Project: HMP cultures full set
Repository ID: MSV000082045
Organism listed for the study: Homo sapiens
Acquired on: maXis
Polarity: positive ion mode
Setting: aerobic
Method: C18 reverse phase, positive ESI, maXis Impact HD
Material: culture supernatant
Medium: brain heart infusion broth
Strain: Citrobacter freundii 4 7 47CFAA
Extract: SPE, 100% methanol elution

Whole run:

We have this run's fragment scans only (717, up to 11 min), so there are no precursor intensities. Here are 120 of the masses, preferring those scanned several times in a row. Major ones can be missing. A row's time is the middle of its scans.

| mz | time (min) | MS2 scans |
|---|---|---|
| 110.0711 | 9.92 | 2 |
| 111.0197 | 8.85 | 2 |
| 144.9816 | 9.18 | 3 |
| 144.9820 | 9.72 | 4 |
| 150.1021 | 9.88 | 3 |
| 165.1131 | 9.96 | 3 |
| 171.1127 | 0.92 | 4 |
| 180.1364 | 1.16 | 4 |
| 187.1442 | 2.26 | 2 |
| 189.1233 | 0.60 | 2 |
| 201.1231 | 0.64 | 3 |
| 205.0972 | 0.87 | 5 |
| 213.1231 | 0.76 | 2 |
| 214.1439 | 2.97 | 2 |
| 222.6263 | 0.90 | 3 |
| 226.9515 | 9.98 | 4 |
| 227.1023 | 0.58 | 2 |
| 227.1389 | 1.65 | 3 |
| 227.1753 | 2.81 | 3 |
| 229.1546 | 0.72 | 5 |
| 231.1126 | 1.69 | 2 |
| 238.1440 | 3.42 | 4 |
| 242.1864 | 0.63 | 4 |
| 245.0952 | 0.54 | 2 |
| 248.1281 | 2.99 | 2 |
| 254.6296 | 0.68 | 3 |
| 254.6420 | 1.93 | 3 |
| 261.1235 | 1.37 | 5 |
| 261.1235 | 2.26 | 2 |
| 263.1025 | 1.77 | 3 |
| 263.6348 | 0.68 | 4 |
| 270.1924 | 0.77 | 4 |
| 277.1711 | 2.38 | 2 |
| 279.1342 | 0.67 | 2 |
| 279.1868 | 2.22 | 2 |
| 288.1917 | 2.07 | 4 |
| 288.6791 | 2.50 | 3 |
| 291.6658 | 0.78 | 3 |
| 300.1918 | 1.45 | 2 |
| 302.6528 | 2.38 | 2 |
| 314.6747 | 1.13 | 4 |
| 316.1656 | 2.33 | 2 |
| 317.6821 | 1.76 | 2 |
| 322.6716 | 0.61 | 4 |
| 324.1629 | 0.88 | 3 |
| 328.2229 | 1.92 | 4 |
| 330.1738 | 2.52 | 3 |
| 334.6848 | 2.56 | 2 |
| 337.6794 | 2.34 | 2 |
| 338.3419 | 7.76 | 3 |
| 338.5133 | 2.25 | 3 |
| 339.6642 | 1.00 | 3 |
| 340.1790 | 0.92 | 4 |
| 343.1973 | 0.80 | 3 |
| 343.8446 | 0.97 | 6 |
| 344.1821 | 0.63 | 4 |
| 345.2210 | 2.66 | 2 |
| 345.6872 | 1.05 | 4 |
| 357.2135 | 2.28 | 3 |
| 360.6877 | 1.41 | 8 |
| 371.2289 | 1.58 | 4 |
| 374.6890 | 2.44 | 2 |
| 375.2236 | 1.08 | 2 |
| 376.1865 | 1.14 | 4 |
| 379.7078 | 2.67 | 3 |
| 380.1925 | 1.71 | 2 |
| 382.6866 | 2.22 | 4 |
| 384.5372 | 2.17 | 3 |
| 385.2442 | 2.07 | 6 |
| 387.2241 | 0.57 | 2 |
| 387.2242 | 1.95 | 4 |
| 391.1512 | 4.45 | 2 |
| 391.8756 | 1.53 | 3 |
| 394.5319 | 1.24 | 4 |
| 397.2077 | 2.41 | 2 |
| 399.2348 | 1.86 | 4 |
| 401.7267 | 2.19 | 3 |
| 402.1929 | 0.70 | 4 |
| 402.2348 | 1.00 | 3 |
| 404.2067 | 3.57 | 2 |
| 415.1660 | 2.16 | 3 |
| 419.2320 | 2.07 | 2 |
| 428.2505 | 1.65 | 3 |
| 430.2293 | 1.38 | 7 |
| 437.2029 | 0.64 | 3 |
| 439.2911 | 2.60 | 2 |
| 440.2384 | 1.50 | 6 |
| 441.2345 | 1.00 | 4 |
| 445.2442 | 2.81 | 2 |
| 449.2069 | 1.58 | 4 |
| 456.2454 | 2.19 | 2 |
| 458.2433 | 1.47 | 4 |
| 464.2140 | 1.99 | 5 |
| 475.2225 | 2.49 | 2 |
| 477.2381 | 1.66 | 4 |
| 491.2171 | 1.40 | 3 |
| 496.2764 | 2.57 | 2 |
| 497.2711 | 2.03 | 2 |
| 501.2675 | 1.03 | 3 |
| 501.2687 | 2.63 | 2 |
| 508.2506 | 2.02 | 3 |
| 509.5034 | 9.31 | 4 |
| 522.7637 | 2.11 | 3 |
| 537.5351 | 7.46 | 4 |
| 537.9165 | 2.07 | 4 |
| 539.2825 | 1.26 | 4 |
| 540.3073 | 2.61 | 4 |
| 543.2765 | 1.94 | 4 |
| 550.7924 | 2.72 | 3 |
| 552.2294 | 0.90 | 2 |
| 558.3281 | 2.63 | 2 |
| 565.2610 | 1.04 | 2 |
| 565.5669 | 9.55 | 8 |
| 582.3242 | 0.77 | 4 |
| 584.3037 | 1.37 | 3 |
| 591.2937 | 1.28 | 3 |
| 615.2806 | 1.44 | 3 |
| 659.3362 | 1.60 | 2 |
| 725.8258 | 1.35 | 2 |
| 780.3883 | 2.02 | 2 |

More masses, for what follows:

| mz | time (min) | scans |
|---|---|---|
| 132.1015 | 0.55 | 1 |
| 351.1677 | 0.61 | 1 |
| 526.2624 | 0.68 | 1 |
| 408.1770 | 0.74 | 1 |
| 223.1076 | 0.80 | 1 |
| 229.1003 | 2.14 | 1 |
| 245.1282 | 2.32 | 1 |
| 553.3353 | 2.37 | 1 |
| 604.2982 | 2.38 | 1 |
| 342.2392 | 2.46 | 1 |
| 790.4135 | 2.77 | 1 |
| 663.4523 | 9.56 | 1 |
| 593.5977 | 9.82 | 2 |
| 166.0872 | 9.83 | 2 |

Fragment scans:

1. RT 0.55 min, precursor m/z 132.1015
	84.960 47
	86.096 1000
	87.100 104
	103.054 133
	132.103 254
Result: [M+H]+ of C6H13NO2; a weak lead is Leucine, CC(C)CC(N)C(=O)O or something close to it. Estimated probability 0.54. Class: Carboxylic acids and derivatives. This scan alone may not settle the call.
Annotated peaks:
- 86.096 = C5H12N+ (loss of CH2O2)

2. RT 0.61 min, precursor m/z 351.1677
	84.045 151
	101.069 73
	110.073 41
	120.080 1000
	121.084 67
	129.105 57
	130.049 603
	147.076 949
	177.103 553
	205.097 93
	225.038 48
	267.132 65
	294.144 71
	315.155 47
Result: [M+H]+ of C16H22N4O5; a weak lead is Gly-Phe-Gln, NCC(=O)NC(Cc1ccccc1)C(=O)NC(CCC(N)=O)C(=O)O or something close to it. Estimated probability 0.63. Class: Carboxylic acids and derivatives. This scan alone may not settle the call.
Annotated peaks:
- 294.144 = C14H20N3O4+ (loss of C2H3NO)
- 267.132 = C13H19N2O4+ (loss of C3H4N2O)
- 205.097 = C11H13N2O2+ (loss of C5H10N2O3)
- 147.076 = C5H11N2O3+
- 130.049 = C5H8NO3+
- 120.080 = C8H10N+

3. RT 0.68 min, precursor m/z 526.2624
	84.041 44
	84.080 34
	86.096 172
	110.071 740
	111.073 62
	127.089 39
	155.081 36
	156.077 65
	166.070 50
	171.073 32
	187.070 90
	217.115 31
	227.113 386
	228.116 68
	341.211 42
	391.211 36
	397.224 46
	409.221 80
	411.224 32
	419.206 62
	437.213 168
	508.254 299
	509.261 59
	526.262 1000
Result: [M+H]+ of C22H35N7O8; a weak lead is CC(C)CC(NC(=O)CNC(=O)C(N)CCC(=O)O)C(=O)NC(Cc1cnc[nH]1)C(=O)NC(C)C(=O)O or something close to it. Estimated probability 0.50. Class: Polypeptides.
Possible structures for C22H35N7O8 [M+H]+ (probability):
- CC(C)CC(NC(=O)CNC(=O)C(N)CCC(=O)O)C(=O)NC(Cc1cnc[nH]1)C(=O)NC(C)C(=O)O (12%)
- none of these (88%)
Annotated peaks:
- 526.262 = precursor
- 437.213 = C19H29N6O6+ (loss of C3H7NO2)
- 411.224 = C19H31N4O6+ (loss of C3H5N3O2)
- 341.211 = C11H29N6O6+ (loss of C11H7NO2)
- 187.070 = C7H11N2O4+
- 166.070 = C5H12NO5+
- 156.077 = C6H10N3O2+
- 155.081 = C7H11N2O2+
- 110.071 = C5H8N3+
- 86.096 = C5H12N+
- 84.080 = C5H10N+

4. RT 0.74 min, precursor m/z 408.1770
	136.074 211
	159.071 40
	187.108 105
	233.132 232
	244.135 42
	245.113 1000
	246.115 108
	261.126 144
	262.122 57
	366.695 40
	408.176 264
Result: [M+H]+ of C19H25N3O7; a weak lead is Tyr-Pro-Glu, NC(Cc1ccc(O)cc1)C(=O)N1CCCC1C(=O)NC(CCC(=O)O)C(=O)O or something close to it. This scan alone may not settle the call. Estimated probability 0.50.
Possible structures for C19H25N3O7 [M+H]+ (probability):
- Tyr-Pro-Glu, NC(Cc1ccc(O)cc1)C(=O)N1CCCC1C(=O)NC(CCC(=O)O)C(=O)O (34%)
- none of these (66%)
Annotated peaks:
- 408.176 = precursor
- 262.122 = C18H16NO+
- 261.126 = C17H15N3+•
- 245.113 = C10H17N2O5+ (loss of C9H9NO2)
- 233.132 = C18H17+
- 187.108 = C8H15N2O3+
- 136.074 = C8H10NO+

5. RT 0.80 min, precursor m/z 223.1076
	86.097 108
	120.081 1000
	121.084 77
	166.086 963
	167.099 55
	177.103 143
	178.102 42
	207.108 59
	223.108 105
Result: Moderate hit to Glycyl-L-phenylalanine, c1(CC(NC(=O)CN)C(=O)O)ccccc1; C11H14N2O3 as [M+H]+. The formula is firmer than the structure. Belongs to Carboxylic acids and derivatives.
Annotated peaks:
- 223.108 = precursor
- 177.103 = C10H13N2O+ (loss of CH2O2)
- 166.086 = C9H12NO2+ (loss of C2H3NO)
- 120.081 = C8H10N+ (loss of C3H5NO3)

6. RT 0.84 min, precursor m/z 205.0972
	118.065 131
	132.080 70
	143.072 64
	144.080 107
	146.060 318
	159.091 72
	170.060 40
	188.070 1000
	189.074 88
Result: Level 2: Tryptophan | C11H12N2O2 | [M+H]+ | NC(Cc1c[nH]c2ccccc12)C(=O)O Ambiguous: O=C(O)CNCc1c[nH]c2ccccc12 fits too. (Organoheterocyclic compounds / Indoles and derivatives).
Annotated peaks:
- 188.070 = C11H10NO2+ (loss of NH3)
- 170.060 = C11H8NO+ (loss of H2O + NH3)
- 159.091 = C10H11N2+ (loss of CH2O2)
- 146.060 = C9H8NO+ (loss of C2H5NO)
- 144.080 = C10H10N+ (loss of CH3NO2)
- 132.080 = C9H10N+ (loss of C2H3NO2)
- 118.065 = C8H8N+ (loss of C3H5NO2)

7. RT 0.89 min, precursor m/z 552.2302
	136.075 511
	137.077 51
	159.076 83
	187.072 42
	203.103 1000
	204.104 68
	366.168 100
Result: [M+H]+ of C24H33N5O10; a weak lead is CC(NC(=O)C(N)CC(=O)O)C(=O)NC(Cc1ccc(O)cc1)C(=O)N1CCCC1C(=O)NC(CO)C(=O)O or something close to it. Estimated probability 0.54. Class: Polypeptides.
Annotated peaks:
- 366.168 = C22H24NO4+ (loss of C2H10N4O6)
- 203.103 = C8H15N2O4+
- 187.072 = C7H11N2O4+
- 159.076 = C6H11N2O3+
- 136.075 = C8H10NO+

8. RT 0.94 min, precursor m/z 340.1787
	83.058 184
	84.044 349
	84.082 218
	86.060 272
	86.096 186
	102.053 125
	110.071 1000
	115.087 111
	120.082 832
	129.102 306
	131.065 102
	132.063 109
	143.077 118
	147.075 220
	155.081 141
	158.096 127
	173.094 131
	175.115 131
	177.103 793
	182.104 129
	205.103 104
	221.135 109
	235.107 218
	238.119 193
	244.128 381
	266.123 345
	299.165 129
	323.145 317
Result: Likely Alogliptin, Cn1c(=O)cc(N2CCCC(N)C2)n(Cc2ccccc2C#N)c1=O or a close isomer (C18H21N5O2, [M+H]+). This scan alone may not settle the call. Estimated probability 0.72.
Possible structures for C18H21N5O2 [M+H]+ (probability):
- Alogliptin, Cn1c(=O)cc(N2CCCC(N)C2)n(Cc2ccccc2C#N)c1=O (42%)
- none of these (58%)
Annotated peaks:
- 238.119 = C14H14N4+•
- 235.107 = C10H13N5O2+•
- 177.103 = C10H13N2O+ (loss of C8H9N3O)
- 158.096 = C11H12N+ (loss of C7H10N4O2)
- 155.081 = C7H11N2O2+ (loss of C11H11N3)
- 129.102 = C6H13N2O+
- 115.087 = C5H11N2O+
- 110.071 = C5H8N3+
- 86.096 = C5H12N+
- 86.060 = C4H8NO+
- 84.044 = C4H6NO+

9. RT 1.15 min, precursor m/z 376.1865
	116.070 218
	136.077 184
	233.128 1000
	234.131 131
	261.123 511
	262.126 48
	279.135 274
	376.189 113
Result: Likely Pro-Tyr-Pro, O=C(NC(Cc1ccc(O)cc1)C(=O)N1CCCC1C(=O)O)C1CCCN1 or a close isomer (C19H25N3O5, [M+H]+). Estimated probability 0.74.
Annotated peaks:
- 376.189 = precursor
- 279.135 = C14H19N2O4+ (loss of C5H7NO)
- 261.123 = C14H17N2O3+ (loss of C5H9NO2)
- 233.128 = C13H17N2O2+ (loss of C6H9NO3)
- 116.070 = C5H10NO2+

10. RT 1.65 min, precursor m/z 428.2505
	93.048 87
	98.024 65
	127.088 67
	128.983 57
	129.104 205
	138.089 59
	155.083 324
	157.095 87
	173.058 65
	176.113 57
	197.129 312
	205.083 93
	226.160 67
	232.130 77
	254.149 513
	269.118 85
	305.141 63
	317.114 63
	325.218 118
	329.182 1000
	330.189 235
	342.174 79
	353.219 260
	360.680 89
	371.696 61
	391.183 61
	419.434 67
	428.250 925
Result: Likely CC(C)C(N)C(=O)N1CCCC1C(=O)NCC(=O)NC(C(=O)NCC(=O)O)C(C)C or a close isomer (C19H33N5O6, [M+H]+). Estimated probability 0.73. Class: Polypeptides.
Annotated peaks:
- 428.250 = precursor
- 353.219 = C17H29N4O4+ (loss of C2H5NO2)
- 342.174 = C14H24N5O5+ (loss of C5H10O)
- 254.149 = C12H20N3O3+ (loss of C7H14N2O3)
- 226.160 = C16H20N+
- 205.083 = C7H13N2O5+
- 197.129 = C10H17N2O2+
- 176.113 = C5H14N5O2+
- 173.058 = C11H9O2+
- 98.024 = C4H4NO2+

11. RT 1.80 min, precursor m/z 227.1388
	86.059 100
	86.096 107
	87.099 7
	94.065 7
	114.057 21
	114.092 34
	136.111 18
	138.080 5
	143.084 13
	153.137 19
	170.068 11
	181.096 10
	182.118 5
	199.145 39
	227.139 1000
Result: [M+H]+, C11H18N2O3, CC(C)CC1NC(=O)C2CC(O)CN2C1=O, cyclo(L-Leu-L-4-Hyp) [level 2] Regioisomers cannot be ruled out by MS2. Class: Organic acids and derivatives > Carboxylic acids and derivatives.
Annotated peaks:
- 227.139 = precursor
- 153.137 = C9H17N2+ (loss of C2H2O3)
- 136.111 = C9H14N+ (loss of C2H5NO3)
- 114.092 = C6H12NO+ (loss of C5H7NO2)
- 86.096 = C5H12N+ (loss of C6H7NO3)
- 86.059 = C4H8NO+ (loss of C7H11NO2)

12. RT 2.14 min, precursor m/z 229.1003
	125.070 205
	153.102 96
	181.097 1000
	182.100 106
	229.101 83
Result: [M+H]+ of C10H16N2O2S; a weak lead is cyclo(methionylpropyl), CSCCC1NC(=O)C2CCCN2C1=O or something close to it. Estimated probability 0.58.
Annotated peaks:
- 229.101 = precursor
- 181.097 = C9H13N2O2+ (loss of CH4S)
- 153.102 = C8H13N2O+ (loss of C2H4OS)
- 125.070 = C6H9N2O+ (loss of C4H8OS)

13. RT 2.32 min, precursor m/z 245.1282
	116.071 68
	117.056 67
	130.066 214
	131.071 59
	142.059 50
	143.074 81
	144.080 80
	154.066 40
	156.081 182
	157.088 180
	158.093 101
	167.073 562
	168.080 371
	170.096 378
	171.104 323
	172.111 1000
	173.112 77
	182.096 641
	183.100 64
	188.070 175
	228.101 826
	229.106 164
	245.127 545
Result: [M+H]+ of C14H16N2O2; a weak lead is CC1(C)NC(C(=O)O)Cc2c1[nH]c1ccccc21 or something close to it. Estimated probability 0.50.
Possible structures for C14H16N2O2 [M+H]+ (probability):
- CC1(C)NC(C(=O)O)Cc2c1[nH]c1ccccc21 (36%)
- CCC1NC(C(=O)O)Cc2c1[nH]c1ccccc21 (18%)
- none of these (46%)
Annotated peaks:
- 245.127 = precursor
- 228.101 = C14H14NO2+ (loss of NH3)
- 188.070 = C11H10NO2+ (loss of C3H7N)
- 182.096 = C13H12N+ (loss of CH5NO2)
- 172.111 = C12H14N+ (loss of C2H3NO2)
- 171.104 = C12H13N+•
- 170.096 = C12H12N+ (loss of C2H5NO2)
- 168.080 = C12H10N+ (loss of C2H7NO2)
- 167.073 = C12H9N+•
- 157.088 = C11H11N+•
- 156.081 = C11H10N+ (loss of C3H7NO2)
- 144.080 = C10H10N+ (loss of C4H7NO2)
- 116.071 = C5H10NO2+ (loss of C9H7N)

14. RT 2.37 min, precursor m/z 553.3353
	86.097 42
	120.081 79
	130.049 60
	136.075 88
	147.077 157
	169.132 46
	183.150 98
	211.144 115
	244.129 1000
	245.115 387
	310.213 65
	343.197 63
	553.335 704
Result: [M+H]+ of C26H44N6O7; a weak lead is CC(C)CC(N)C(=O)N1CCCC1C(=O)NC(C(=O)N1CCCC1C(=O)NC(CCC(N)=O)C(=O)O)C(C)C or something close to it. Estimated probability 0.58.
Annotated peaks:
- 553.335 = precursor
- 343.197 = C15H27N4O5+
- 244.129 = C10H18N3O4+
- 211.144 = C11H19N2O2+
- 183.150 = C10H19N2O+
- 169.132 = C9H17N2O+
- 147.077 = C5H11N2O3+
- 136.075 = C8H10NO+
- 130.049 = C5H8NO3+
- 120.081 = C8H10N+
- 86.097 = C5H12N+

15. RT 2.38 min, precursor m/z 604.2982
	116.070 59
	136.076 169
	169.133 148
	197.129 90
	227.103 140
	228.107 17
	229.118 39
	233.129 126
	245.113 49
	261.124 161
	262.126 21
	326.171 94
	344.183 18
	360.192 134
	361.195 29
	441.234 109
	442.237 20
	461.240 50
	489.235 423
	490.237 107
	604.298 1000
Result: Likely beta-casochemotide-1, CC(C)C(NC(=O)C1CCCN1C(=O)C(N)Cc1ccc(O)cc1)C(=O)NC(CCC(=O)O)C(=O)N1CCCC1C(=O)O or a close isomer (C29H41N5O9, [M+H]+). Estimated probability 0.77. Class: Polypeptides.
Annotated peaks:
- 604.298 = precursor
- 261.124 = C14H17N2O3+
- 245.113 = C10H17N2O5+
- 233.129 = C13H17N2O2+
- 229.118 = C10H17N2O4+
- 227.103 = C10H15N2O4+
- 197.129 = C10H17N2O2+
- 169.133 = C9H17N2O+
- 136.076 = C8H10NO+
- 116.070 = C5H10NO2+

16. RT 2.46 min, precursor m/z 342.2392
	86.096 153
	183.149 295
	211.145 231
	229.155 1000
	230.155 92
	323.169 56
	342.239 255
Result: Formula C17H31N3O4, ion [M+H]+. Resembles diprotin A (CCC(C)C(N)C(=O)N1CCCC1C(=O)NC(C(=O)O)C(C)CC) but not peak for peak; possibly an isomer. (Carboxylic acids and derivatives).
Annotated peaks:
- 342.239 = precursor
- 229.155 = C11H21N2O3+ (loss of C6H11NO)
- 211.145 = C11H19N2O2+ (loss of C6H13NO2)
- 183.149 = C10H19N2O+ (loss of C7H13NO3)
- 86.096 = C5H12N+

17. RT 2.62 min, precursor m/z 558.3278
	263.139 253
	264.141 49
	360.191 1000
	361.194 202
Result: Likely CC(C)C(N)C(=O)NC(C(=O)N1CCCC1C(=O)N1CCCC1C(=O)NC(Cc1ccccc1)C(=O)O)C(C)C or a close isomer (C29H43N5O6, [M+H]+). Estimated probability 0.78. Class: Polypeptides.
Annotated peaks:
- 360.191 = C19H26N3O4+ (loss of C10H18N2O2)
- 263.139 = C14H19N2O3+

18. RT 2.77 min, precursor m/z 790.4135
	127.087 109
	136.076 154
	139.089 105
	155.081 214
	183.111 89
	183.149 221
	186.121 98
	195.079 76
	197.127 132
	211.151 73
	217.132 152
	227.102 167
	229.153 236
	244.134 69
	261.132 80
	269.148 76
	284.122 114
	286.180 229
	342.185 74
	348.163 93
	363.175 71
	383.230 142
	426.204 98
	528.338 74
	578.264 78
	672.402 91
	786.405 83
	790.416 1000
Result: [M+H]+ of C41H55N7O9; a weak lead is CCC(C)C(NC(=O)C1CCCN1C(=O)CNC(=O)C1CCCN1C(=O)C(Cc1ccccc1)NC(=O)C1CCCN1C(=O)C(N)Cc1ccc(O)cc1)C(=O)O or something close to it. Estimated probability 0.68.
Annotated peaks:
- 790.416 = precursor
- 229.153 = C11H21N2O3+
- 217.132 = C13H17N2O+
- 197.127 = C10H17N2O2+
- 195.079 = C14H11O+
- 183.149 = C10H19N2O+
- 155.081 = C7H11N2O2+
- 136.076 = C8H10NO+
- 127.087 = C6H11N2O+

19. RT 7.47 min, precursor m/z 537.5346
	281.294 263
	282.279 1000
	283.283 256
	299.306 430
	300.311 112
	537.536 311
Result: [M+H]+ of C34H68N2O2; a weak lead is N-[2-(hexadecanoylamino)ethyl]hexadecanamide, CCCCCCCCCCCCCCCC(=O)NCCNC(=O)CCCCCCCCCCCCCCC or something close to it. Estimated probability 0.67. Class: Fatty Acyls.
Annotated peaks:
- 537.536 = precursor
- 299.306 = C18H39N2O+
- 282.279 = C18H36NO+
- 281.294 = C18H37N2+

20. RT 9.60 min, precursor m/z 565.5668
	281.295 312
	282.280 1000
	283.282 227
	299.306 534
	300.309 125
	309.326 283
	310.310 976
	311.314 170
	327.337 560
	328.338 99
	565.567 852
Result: Likely N-[2-(hexadecanoylamino)ethyl]octadecanamide, CCCCCCCCCCCCCCCCCC(=O)NCCNC(=O)CCCCCCCCCCCCCCC or a close isomer (C36H72N2O2, [M+H]+). Estimated probability 0.73. Class: Fatty Acyls.
Annotated peaks:
- 565.567 = precursor
- 327.337 = C20H43N2O+
- 310.310 = C20H40NO+
- 309.326 = C20H41N2+
- 299.306 = C18H39N2O+
- 282.280 = C18H36NO+
- 281.295 = C18H37N2+

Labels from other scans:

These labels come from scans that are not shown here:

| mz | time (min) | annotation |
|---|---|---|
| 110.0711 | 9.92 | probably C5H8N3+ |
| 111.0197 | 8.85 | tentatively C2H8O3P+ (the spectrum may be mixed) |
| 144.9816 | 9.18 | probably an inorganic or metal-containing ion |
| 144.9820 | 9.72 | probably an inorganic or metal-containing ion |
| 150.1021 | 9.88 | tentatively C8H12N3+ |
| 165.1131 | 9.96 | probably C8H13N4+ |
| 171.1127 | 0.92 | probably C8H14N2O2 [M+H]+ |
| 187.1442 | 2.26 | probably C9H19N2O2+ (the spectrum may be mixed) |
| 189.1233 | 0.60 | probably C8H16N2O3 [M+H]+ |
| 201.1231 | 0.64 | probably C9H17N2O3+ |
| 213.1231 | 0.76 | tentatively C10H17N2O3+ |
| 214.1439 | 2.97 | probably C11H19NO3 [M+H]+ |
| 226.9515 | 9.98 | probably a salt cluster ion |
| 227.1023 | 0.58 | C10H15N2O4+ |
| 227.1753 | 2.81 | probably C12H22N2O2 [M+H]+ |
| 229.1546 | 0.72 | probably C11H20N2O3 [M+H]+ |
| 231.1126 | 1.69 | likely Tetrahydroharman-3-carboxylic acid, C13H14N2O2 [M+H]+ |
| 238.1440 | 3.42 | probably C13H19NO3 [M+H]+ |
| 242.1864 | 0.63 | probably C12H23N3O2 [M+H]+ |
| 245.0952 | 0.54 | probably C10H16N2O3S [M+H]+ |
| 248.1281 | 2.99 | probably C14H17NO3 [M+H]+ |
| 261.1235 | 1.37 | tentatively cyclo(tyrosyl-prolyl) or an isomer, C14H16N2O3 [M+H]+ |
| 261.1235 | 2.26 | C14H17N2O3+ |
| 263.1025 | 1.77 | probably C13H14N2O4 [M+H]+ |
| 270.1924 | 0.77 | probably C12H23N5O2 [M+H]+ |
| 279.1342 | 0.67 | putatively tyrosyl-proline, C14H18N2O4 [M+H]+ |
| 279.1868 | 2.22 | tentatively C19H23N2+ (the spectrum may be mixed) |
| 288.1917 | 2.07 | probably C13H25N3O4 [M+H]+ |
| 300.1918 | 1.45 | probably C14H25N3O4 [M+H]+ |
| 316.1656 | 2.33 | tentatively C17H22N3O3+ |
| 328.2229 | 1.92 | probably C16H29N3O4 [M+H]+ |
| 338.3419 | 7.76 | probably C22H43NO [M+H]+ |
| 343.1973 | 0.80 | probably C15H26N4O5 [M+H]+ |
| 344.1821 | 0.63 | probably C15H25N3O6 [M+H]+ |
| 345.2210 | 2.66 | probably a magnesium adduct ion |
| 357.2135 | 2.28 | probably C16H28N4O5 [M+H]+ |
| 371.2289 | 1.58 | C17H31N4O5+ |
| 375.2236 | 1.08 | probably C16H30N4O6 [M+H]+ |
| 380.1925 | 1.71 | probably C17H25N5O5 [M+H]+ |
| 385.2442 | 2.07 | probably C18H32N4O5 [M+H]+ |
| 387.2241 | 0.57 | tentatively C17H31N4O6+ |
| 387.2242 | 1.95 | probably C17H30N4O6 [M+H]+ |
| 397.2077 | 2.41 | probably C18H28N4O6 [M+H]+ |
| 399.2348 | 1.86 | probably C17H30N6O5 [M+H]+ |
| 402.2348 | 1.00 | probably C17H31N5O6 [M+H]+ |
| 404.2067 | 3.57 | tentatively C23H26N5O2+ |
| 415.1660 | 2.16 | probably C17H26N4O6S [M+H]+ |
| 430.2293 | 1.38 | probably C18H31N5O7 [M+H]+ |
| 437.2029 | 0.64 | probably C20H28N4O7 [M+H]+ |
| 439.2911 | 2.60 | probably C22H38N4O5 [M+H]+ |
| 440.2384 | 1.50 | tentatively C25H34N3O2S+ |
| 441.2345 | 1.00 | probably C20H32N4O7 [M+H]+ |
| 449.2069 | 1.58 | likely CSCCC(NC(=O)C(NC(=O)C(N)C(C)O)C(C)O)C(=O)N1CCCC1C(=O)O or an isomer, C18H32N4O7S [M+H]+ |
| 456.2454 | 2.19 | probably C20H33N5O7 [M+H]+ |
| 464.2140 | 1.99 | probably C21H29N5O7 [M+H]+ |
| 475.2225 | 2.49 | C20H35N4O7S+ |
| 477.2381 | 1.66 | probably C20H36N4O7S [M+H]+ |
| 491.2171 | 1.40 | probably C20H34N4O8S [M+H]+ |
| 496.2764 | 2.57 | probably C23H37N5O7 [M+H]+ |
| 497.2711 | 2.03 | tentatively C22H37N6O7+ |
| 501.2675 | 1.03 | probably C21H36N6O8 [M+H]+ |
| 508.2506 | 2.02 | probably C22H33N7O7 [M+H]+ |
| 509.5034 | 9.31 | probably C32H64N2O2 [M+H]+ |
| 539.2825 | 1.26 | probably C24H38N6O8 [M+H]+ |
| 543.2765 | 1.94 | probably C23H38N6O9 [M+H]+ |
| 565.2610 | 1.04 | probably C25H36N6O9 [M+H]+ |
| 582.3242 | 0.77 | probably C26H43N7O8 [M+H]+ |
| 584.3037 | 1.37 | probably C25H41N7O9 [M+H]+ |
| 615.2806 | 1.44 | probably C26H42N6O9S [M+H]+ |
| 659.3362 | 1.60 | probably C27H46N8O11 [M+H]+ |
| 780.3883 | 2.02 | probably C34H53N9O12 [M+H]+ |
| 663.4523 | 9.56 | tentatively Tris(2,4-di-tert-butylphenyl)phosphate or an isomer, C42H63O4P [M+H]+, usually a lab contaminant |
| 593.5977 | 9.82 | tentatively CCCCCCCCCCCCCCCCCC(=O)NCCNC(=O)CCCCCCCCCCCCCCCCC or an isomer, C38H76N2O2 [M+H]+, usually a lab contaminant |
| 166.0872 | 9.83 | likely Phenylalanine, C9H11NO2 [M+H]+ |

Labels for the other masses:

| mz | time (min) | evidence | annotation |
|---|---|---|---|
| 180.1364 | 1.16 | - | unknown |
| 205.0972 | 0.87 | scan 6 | putatively Tryptophan or an isomer, C11H12N2O2 [M+H]+ |
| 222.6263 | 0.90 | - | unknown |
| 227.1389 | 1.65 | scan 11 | putatively cyclo(L-Leu-L-4-Hyp) or an isomer, C11H18N2O3 [M+H]+ |
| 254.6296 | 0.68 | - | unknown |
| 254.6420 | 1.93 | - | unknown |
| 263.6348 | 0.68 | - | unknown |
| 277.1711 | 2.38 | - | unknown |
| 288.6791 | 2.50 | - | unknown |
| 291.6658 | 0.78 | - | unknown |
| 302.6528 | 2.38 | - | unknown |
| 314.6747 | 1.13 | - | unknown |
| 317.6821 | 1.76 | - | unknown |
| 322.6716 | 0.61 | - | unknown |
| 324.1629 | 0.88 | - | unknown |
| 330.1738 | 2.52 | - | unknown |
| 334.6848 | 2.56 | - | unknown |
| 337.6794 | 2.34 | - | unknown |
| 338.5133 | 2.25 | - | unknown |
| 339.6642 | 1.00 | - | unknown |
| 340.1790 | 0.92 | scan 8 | likely Alogliptin or an isomer, C18H21N5O2 [M+H]+ |
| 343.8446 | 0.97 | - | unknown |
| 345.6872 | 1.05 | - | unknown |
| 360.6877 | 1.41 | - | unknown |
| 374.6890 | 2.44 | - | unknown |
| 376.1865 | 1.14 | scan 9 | likely Pro-Tyr-Pro or an isomer, C19H25N3O5 [M+H]+ |
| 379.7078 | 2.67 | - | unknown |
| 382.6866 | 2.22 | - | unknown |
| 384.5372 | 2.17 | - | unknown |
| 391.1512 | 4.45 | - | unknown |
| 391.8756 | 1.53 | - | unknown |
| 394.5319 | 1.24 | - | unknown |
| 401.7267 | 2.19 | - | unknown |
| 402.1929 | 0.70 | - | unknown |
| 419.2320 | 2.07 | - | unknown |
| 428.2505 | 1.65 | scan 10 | likely CC(C)C(N)C(=O)N1CCCC1C(=O)NCC(=O)NC(C(=O)NCC(=O)O)C(C)C or an isomer, C19H33N5O6 [M+H]+ |
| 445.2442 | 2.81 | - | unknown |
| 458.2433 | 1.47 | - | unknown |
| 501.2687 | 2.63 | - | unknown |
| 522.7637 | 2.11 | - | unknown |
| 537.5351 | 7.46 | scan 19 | tentatively N-[2-(hexadecanoylamino)ethyl]hexadecanamide or an isomer, C34H68N2O2 [M+H]+, usually a lab contaminant |
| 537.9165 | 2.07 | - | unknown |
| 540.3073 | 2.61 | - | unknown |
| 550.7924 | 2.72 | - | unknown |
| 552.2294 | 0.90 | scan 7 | tentatively CC(NC(=O)C(N)CC(=O)O)C(=O)NC(Cc1ccc(O)cc1)C(=O)N1CCCC1C(=O)NC(CO)C(=O)O or an isomer, C24H33N5O10 [M+H]+ |
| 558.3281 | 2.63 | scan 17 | likely CC(C)C(N)C(=O)NC(C(=O)N1CCCC1C(=O)N1CCCC1C(=O)NC(Cc1ccccc1)C(=O)O)C(C)C or an isomer, C29H43N5O6 [M+H]+ |
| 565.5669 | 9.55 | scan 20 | likely N-[2-(hexadecanoylamino)ethyl]octadecanamide or an isomer, C36H72N2O2 [M+H]+, usually a lab contaminant |
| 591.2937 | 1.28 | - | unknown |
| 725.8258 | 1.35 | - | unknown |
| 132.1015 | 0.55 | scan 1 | tentatively Leucine or an isomer, C6H13NO2 [M+H]+ |
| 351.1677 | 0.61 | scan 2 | tentatively Gly-Phe-Gln or an isomer, C16H22N4O5 [M+H]+ |
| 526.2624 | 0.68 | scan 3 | tentatively CC(C)CC(NC(=O)CNC(=O)C(N)CCC(=O)O)C(=O)NC(Cc1cnc[nH]1)C(=O)NC(C)C(=O)O or an isomer, C22H35N7O8 [M+H]+ |
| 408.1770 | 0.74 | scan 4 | tentatively Tyr-Pro-Glu or an isomer, C19H25N3O7 [M+H]+ |
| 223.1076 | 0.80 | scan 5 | tentatively Glycyl-L-phenylalanine or an isomer, C11H14N2O3 [M+H]+ |
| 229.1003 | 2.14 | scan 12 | tentatively cyclo(methionylpropyl) or an isomer, C10H16N2O2S [M+H]+ |
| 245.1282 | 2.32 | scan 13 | tentatively CC1(C)NC(C(=O)O)Cc2c1[nH]c1ccccc21 or an isomer, C14H16N2O2 [M+H]+ |
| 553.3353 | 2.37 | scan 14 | tentatively CC(C)CC(N)C(=O)N1CCCC1C(=O)NC(C(=O)N1CCCC1C(=O)NC(CCC(N)=O)C(=O)O)C(C)C or an isomer, C26H44N6O7 [M+H]+ |
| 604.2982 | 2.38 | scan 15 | likely beta-casochemotide-1 or an isomer, C29H41N5O9 [M+H]+ |
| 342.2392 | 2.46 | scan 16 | tentatively diprotin A or an isomer, C17H31N3O4 [M+H]+ |
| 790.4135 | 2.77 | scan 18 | tentatively CCC(C)C(NC(=O)C1CCCN1C(=O)CNC(=O)C1CCCN1C(=O)C(Cc1ccccc1)NC(=O)C1CCCN1C(=O)C(N)Cc1ccc(O)cc1)C(=O)O or an isomer, C41H55N7O9 [M+H]+ |

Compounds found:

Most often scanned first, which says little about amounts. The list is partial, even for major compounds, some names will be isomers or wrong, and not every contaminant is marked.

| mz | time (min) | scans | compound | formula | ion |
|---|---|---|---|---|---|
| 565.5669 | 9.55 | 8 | likely N-[2-(hexadecanoylamino)ethyl]octadecanamide or an isomer, usually a lab contaminant | C36H72N2O2 | [M+H]+ |
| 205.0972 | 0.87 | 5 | putatively Tryptophan or an isomer | C11H12N2O2 | [M+H]+ |
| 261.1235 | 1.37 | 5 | tentatively cyclo(tyrosyl-prolyl) or an isomer | C14H16N2O3 | [M+H]+ |
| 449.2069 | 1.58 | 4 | likely CSCCC(NC(=O)C(NC(=O)C(N)C(C)O)C(C)O)C(=O)N1CCCC1C(=O)O or an isomer | C18H32N4O7S | [M+H]+ |
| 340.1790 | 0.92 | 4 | likely Alogliptin or an isomer | C18H21N5O2 | [M+H]+ |
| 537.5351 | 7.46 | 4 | tentatively N-[2-(hexadecanoylamino)ethyl]hexadecanamide or an isomer, usually a lab contaminant | C34H68N2O2 | [M+H]+ |
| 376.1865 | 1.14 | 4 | likely Pro-Tyr-Pro or an isomer | C19H25N3O5 | [M+H]+ |
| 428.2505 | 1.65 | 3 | likely CC(C)C(N)C(=O)N1CCCC1C(=O)NCC(=O)NC(C(=O)NCC(=O)O)C(C)C or an isomer | C19H33N5O6 | [M+H]+ |
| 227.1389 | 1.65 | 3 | putatively cyclo(L-Leu-L-4-Hyp) or an isomer | C11H18N2O3 | [M+H]+ |
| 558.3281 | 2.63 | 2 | likely CC(C)C(N)C(=O)NC(C(=O)N1CCCC1C(=O)N1CCCC1C(=O)NC(Cc1ccccc1)C(=O)O)C(C)C or an isomer | C29H43N5O6 | [M+H]+ |
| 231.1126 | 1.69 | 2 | likely Tetrahydroharman-3-carboxylic acid | C13H14N2O2 | [M+H]+ |
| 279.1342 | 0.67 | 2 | putatively tyrosyl-proline | C14H18N2O4 | [M+H]+ |
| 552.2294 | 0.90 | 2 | tentatively CC(NC(=O)C(N)CC(=O)O)C(=O)NC(Cc1ccc(O)cc1)C(=O)N1CCCC1C(=O)NC(CO)C(=O)O or an isomer | C24H33N5O10 | [M+H]+ |
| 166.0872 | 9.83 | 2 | likely Phenylalanine | C9H11NO2 | [M+H]+ |
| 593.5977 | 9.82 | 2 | tentatively CCCCCCCCCCCCCCCCCC(=O)NCCNC(=O)CCCCCCCCCCCCCCCCC or an isomer, usually a lab contaminant | C38H76N2O2 | [M+H]+ |
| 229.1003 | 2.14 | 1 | tentatively cyclo(methionylpropyl) or an isomer | C10H16N2O2S | [M+H]+ |
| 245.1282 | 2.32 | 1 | tentatively CC1(C)NC(C(=O)O)Cc2c1[nH]c1ccccc21 or an isomer | C14H16N2O2 | [M+H]+ |
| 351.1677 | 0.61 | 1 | tentatively Gly-Phe-Gln or an isomer | C16H22N4O5 | [M+H]+ |
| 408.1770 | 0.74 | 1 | tentatively Tyr-Pro-Glu or an isomer | C19H25N3O7 | [M+H]+ |
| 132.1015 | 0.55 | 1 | tentatively Leucine or an isomer | C6H13NO2 | [M+H]+ |
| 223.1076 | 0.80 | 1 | tentatively Glycyl-L-phenylalanine or an isomer | C11H14N2O3 | [M+H]+ |
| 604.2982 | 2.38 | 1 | likely beta-casochemotide-1 or an isomer | C29H41N5O9 | [M+H]+ |
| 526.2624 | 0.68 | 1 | tentatively CC(C)CC(NC(=O)CNC(=O)C(N)CCC(=O)O)C(=O)NC(Cc1cnc[nH]1)C(=O)NC(C)C(=O)O or an isomer | C22H35N7O8 | [M+H]+ |
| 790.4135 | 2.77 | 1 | tentatively CCC(C)C(NC(=O)C1CCCN1C(=O)CNC(=O)C1CCCN1C(=O)C(Cc1ccccc1)NC(=O)C1CCCN1C(=O)C(N)Cc1ccc(O)cc1)C(=O)O or an isomer | C41H55N7O9 | [M+H]+ |
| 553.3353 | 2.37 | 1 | tentatively CC(C)CC(N)C(=O)N1CCCC1C(=O)NC(C(=O)N1CCCC1C(=O)NC(CCC(N)=O)C(=O)O)C(C)C or an isomer | C26H44N6O7 | [M+H]+ |
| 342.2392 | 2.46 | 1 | tentatively diprotin A or an isomer | C17H31N3O4 | [M+H]+ |
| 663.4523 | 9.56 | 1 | tentatively Tris(2,4-di-tert-butylphenyl)phosphate or an isomer, usually a lab contaminant | C42H63O4P | [M+H]+ |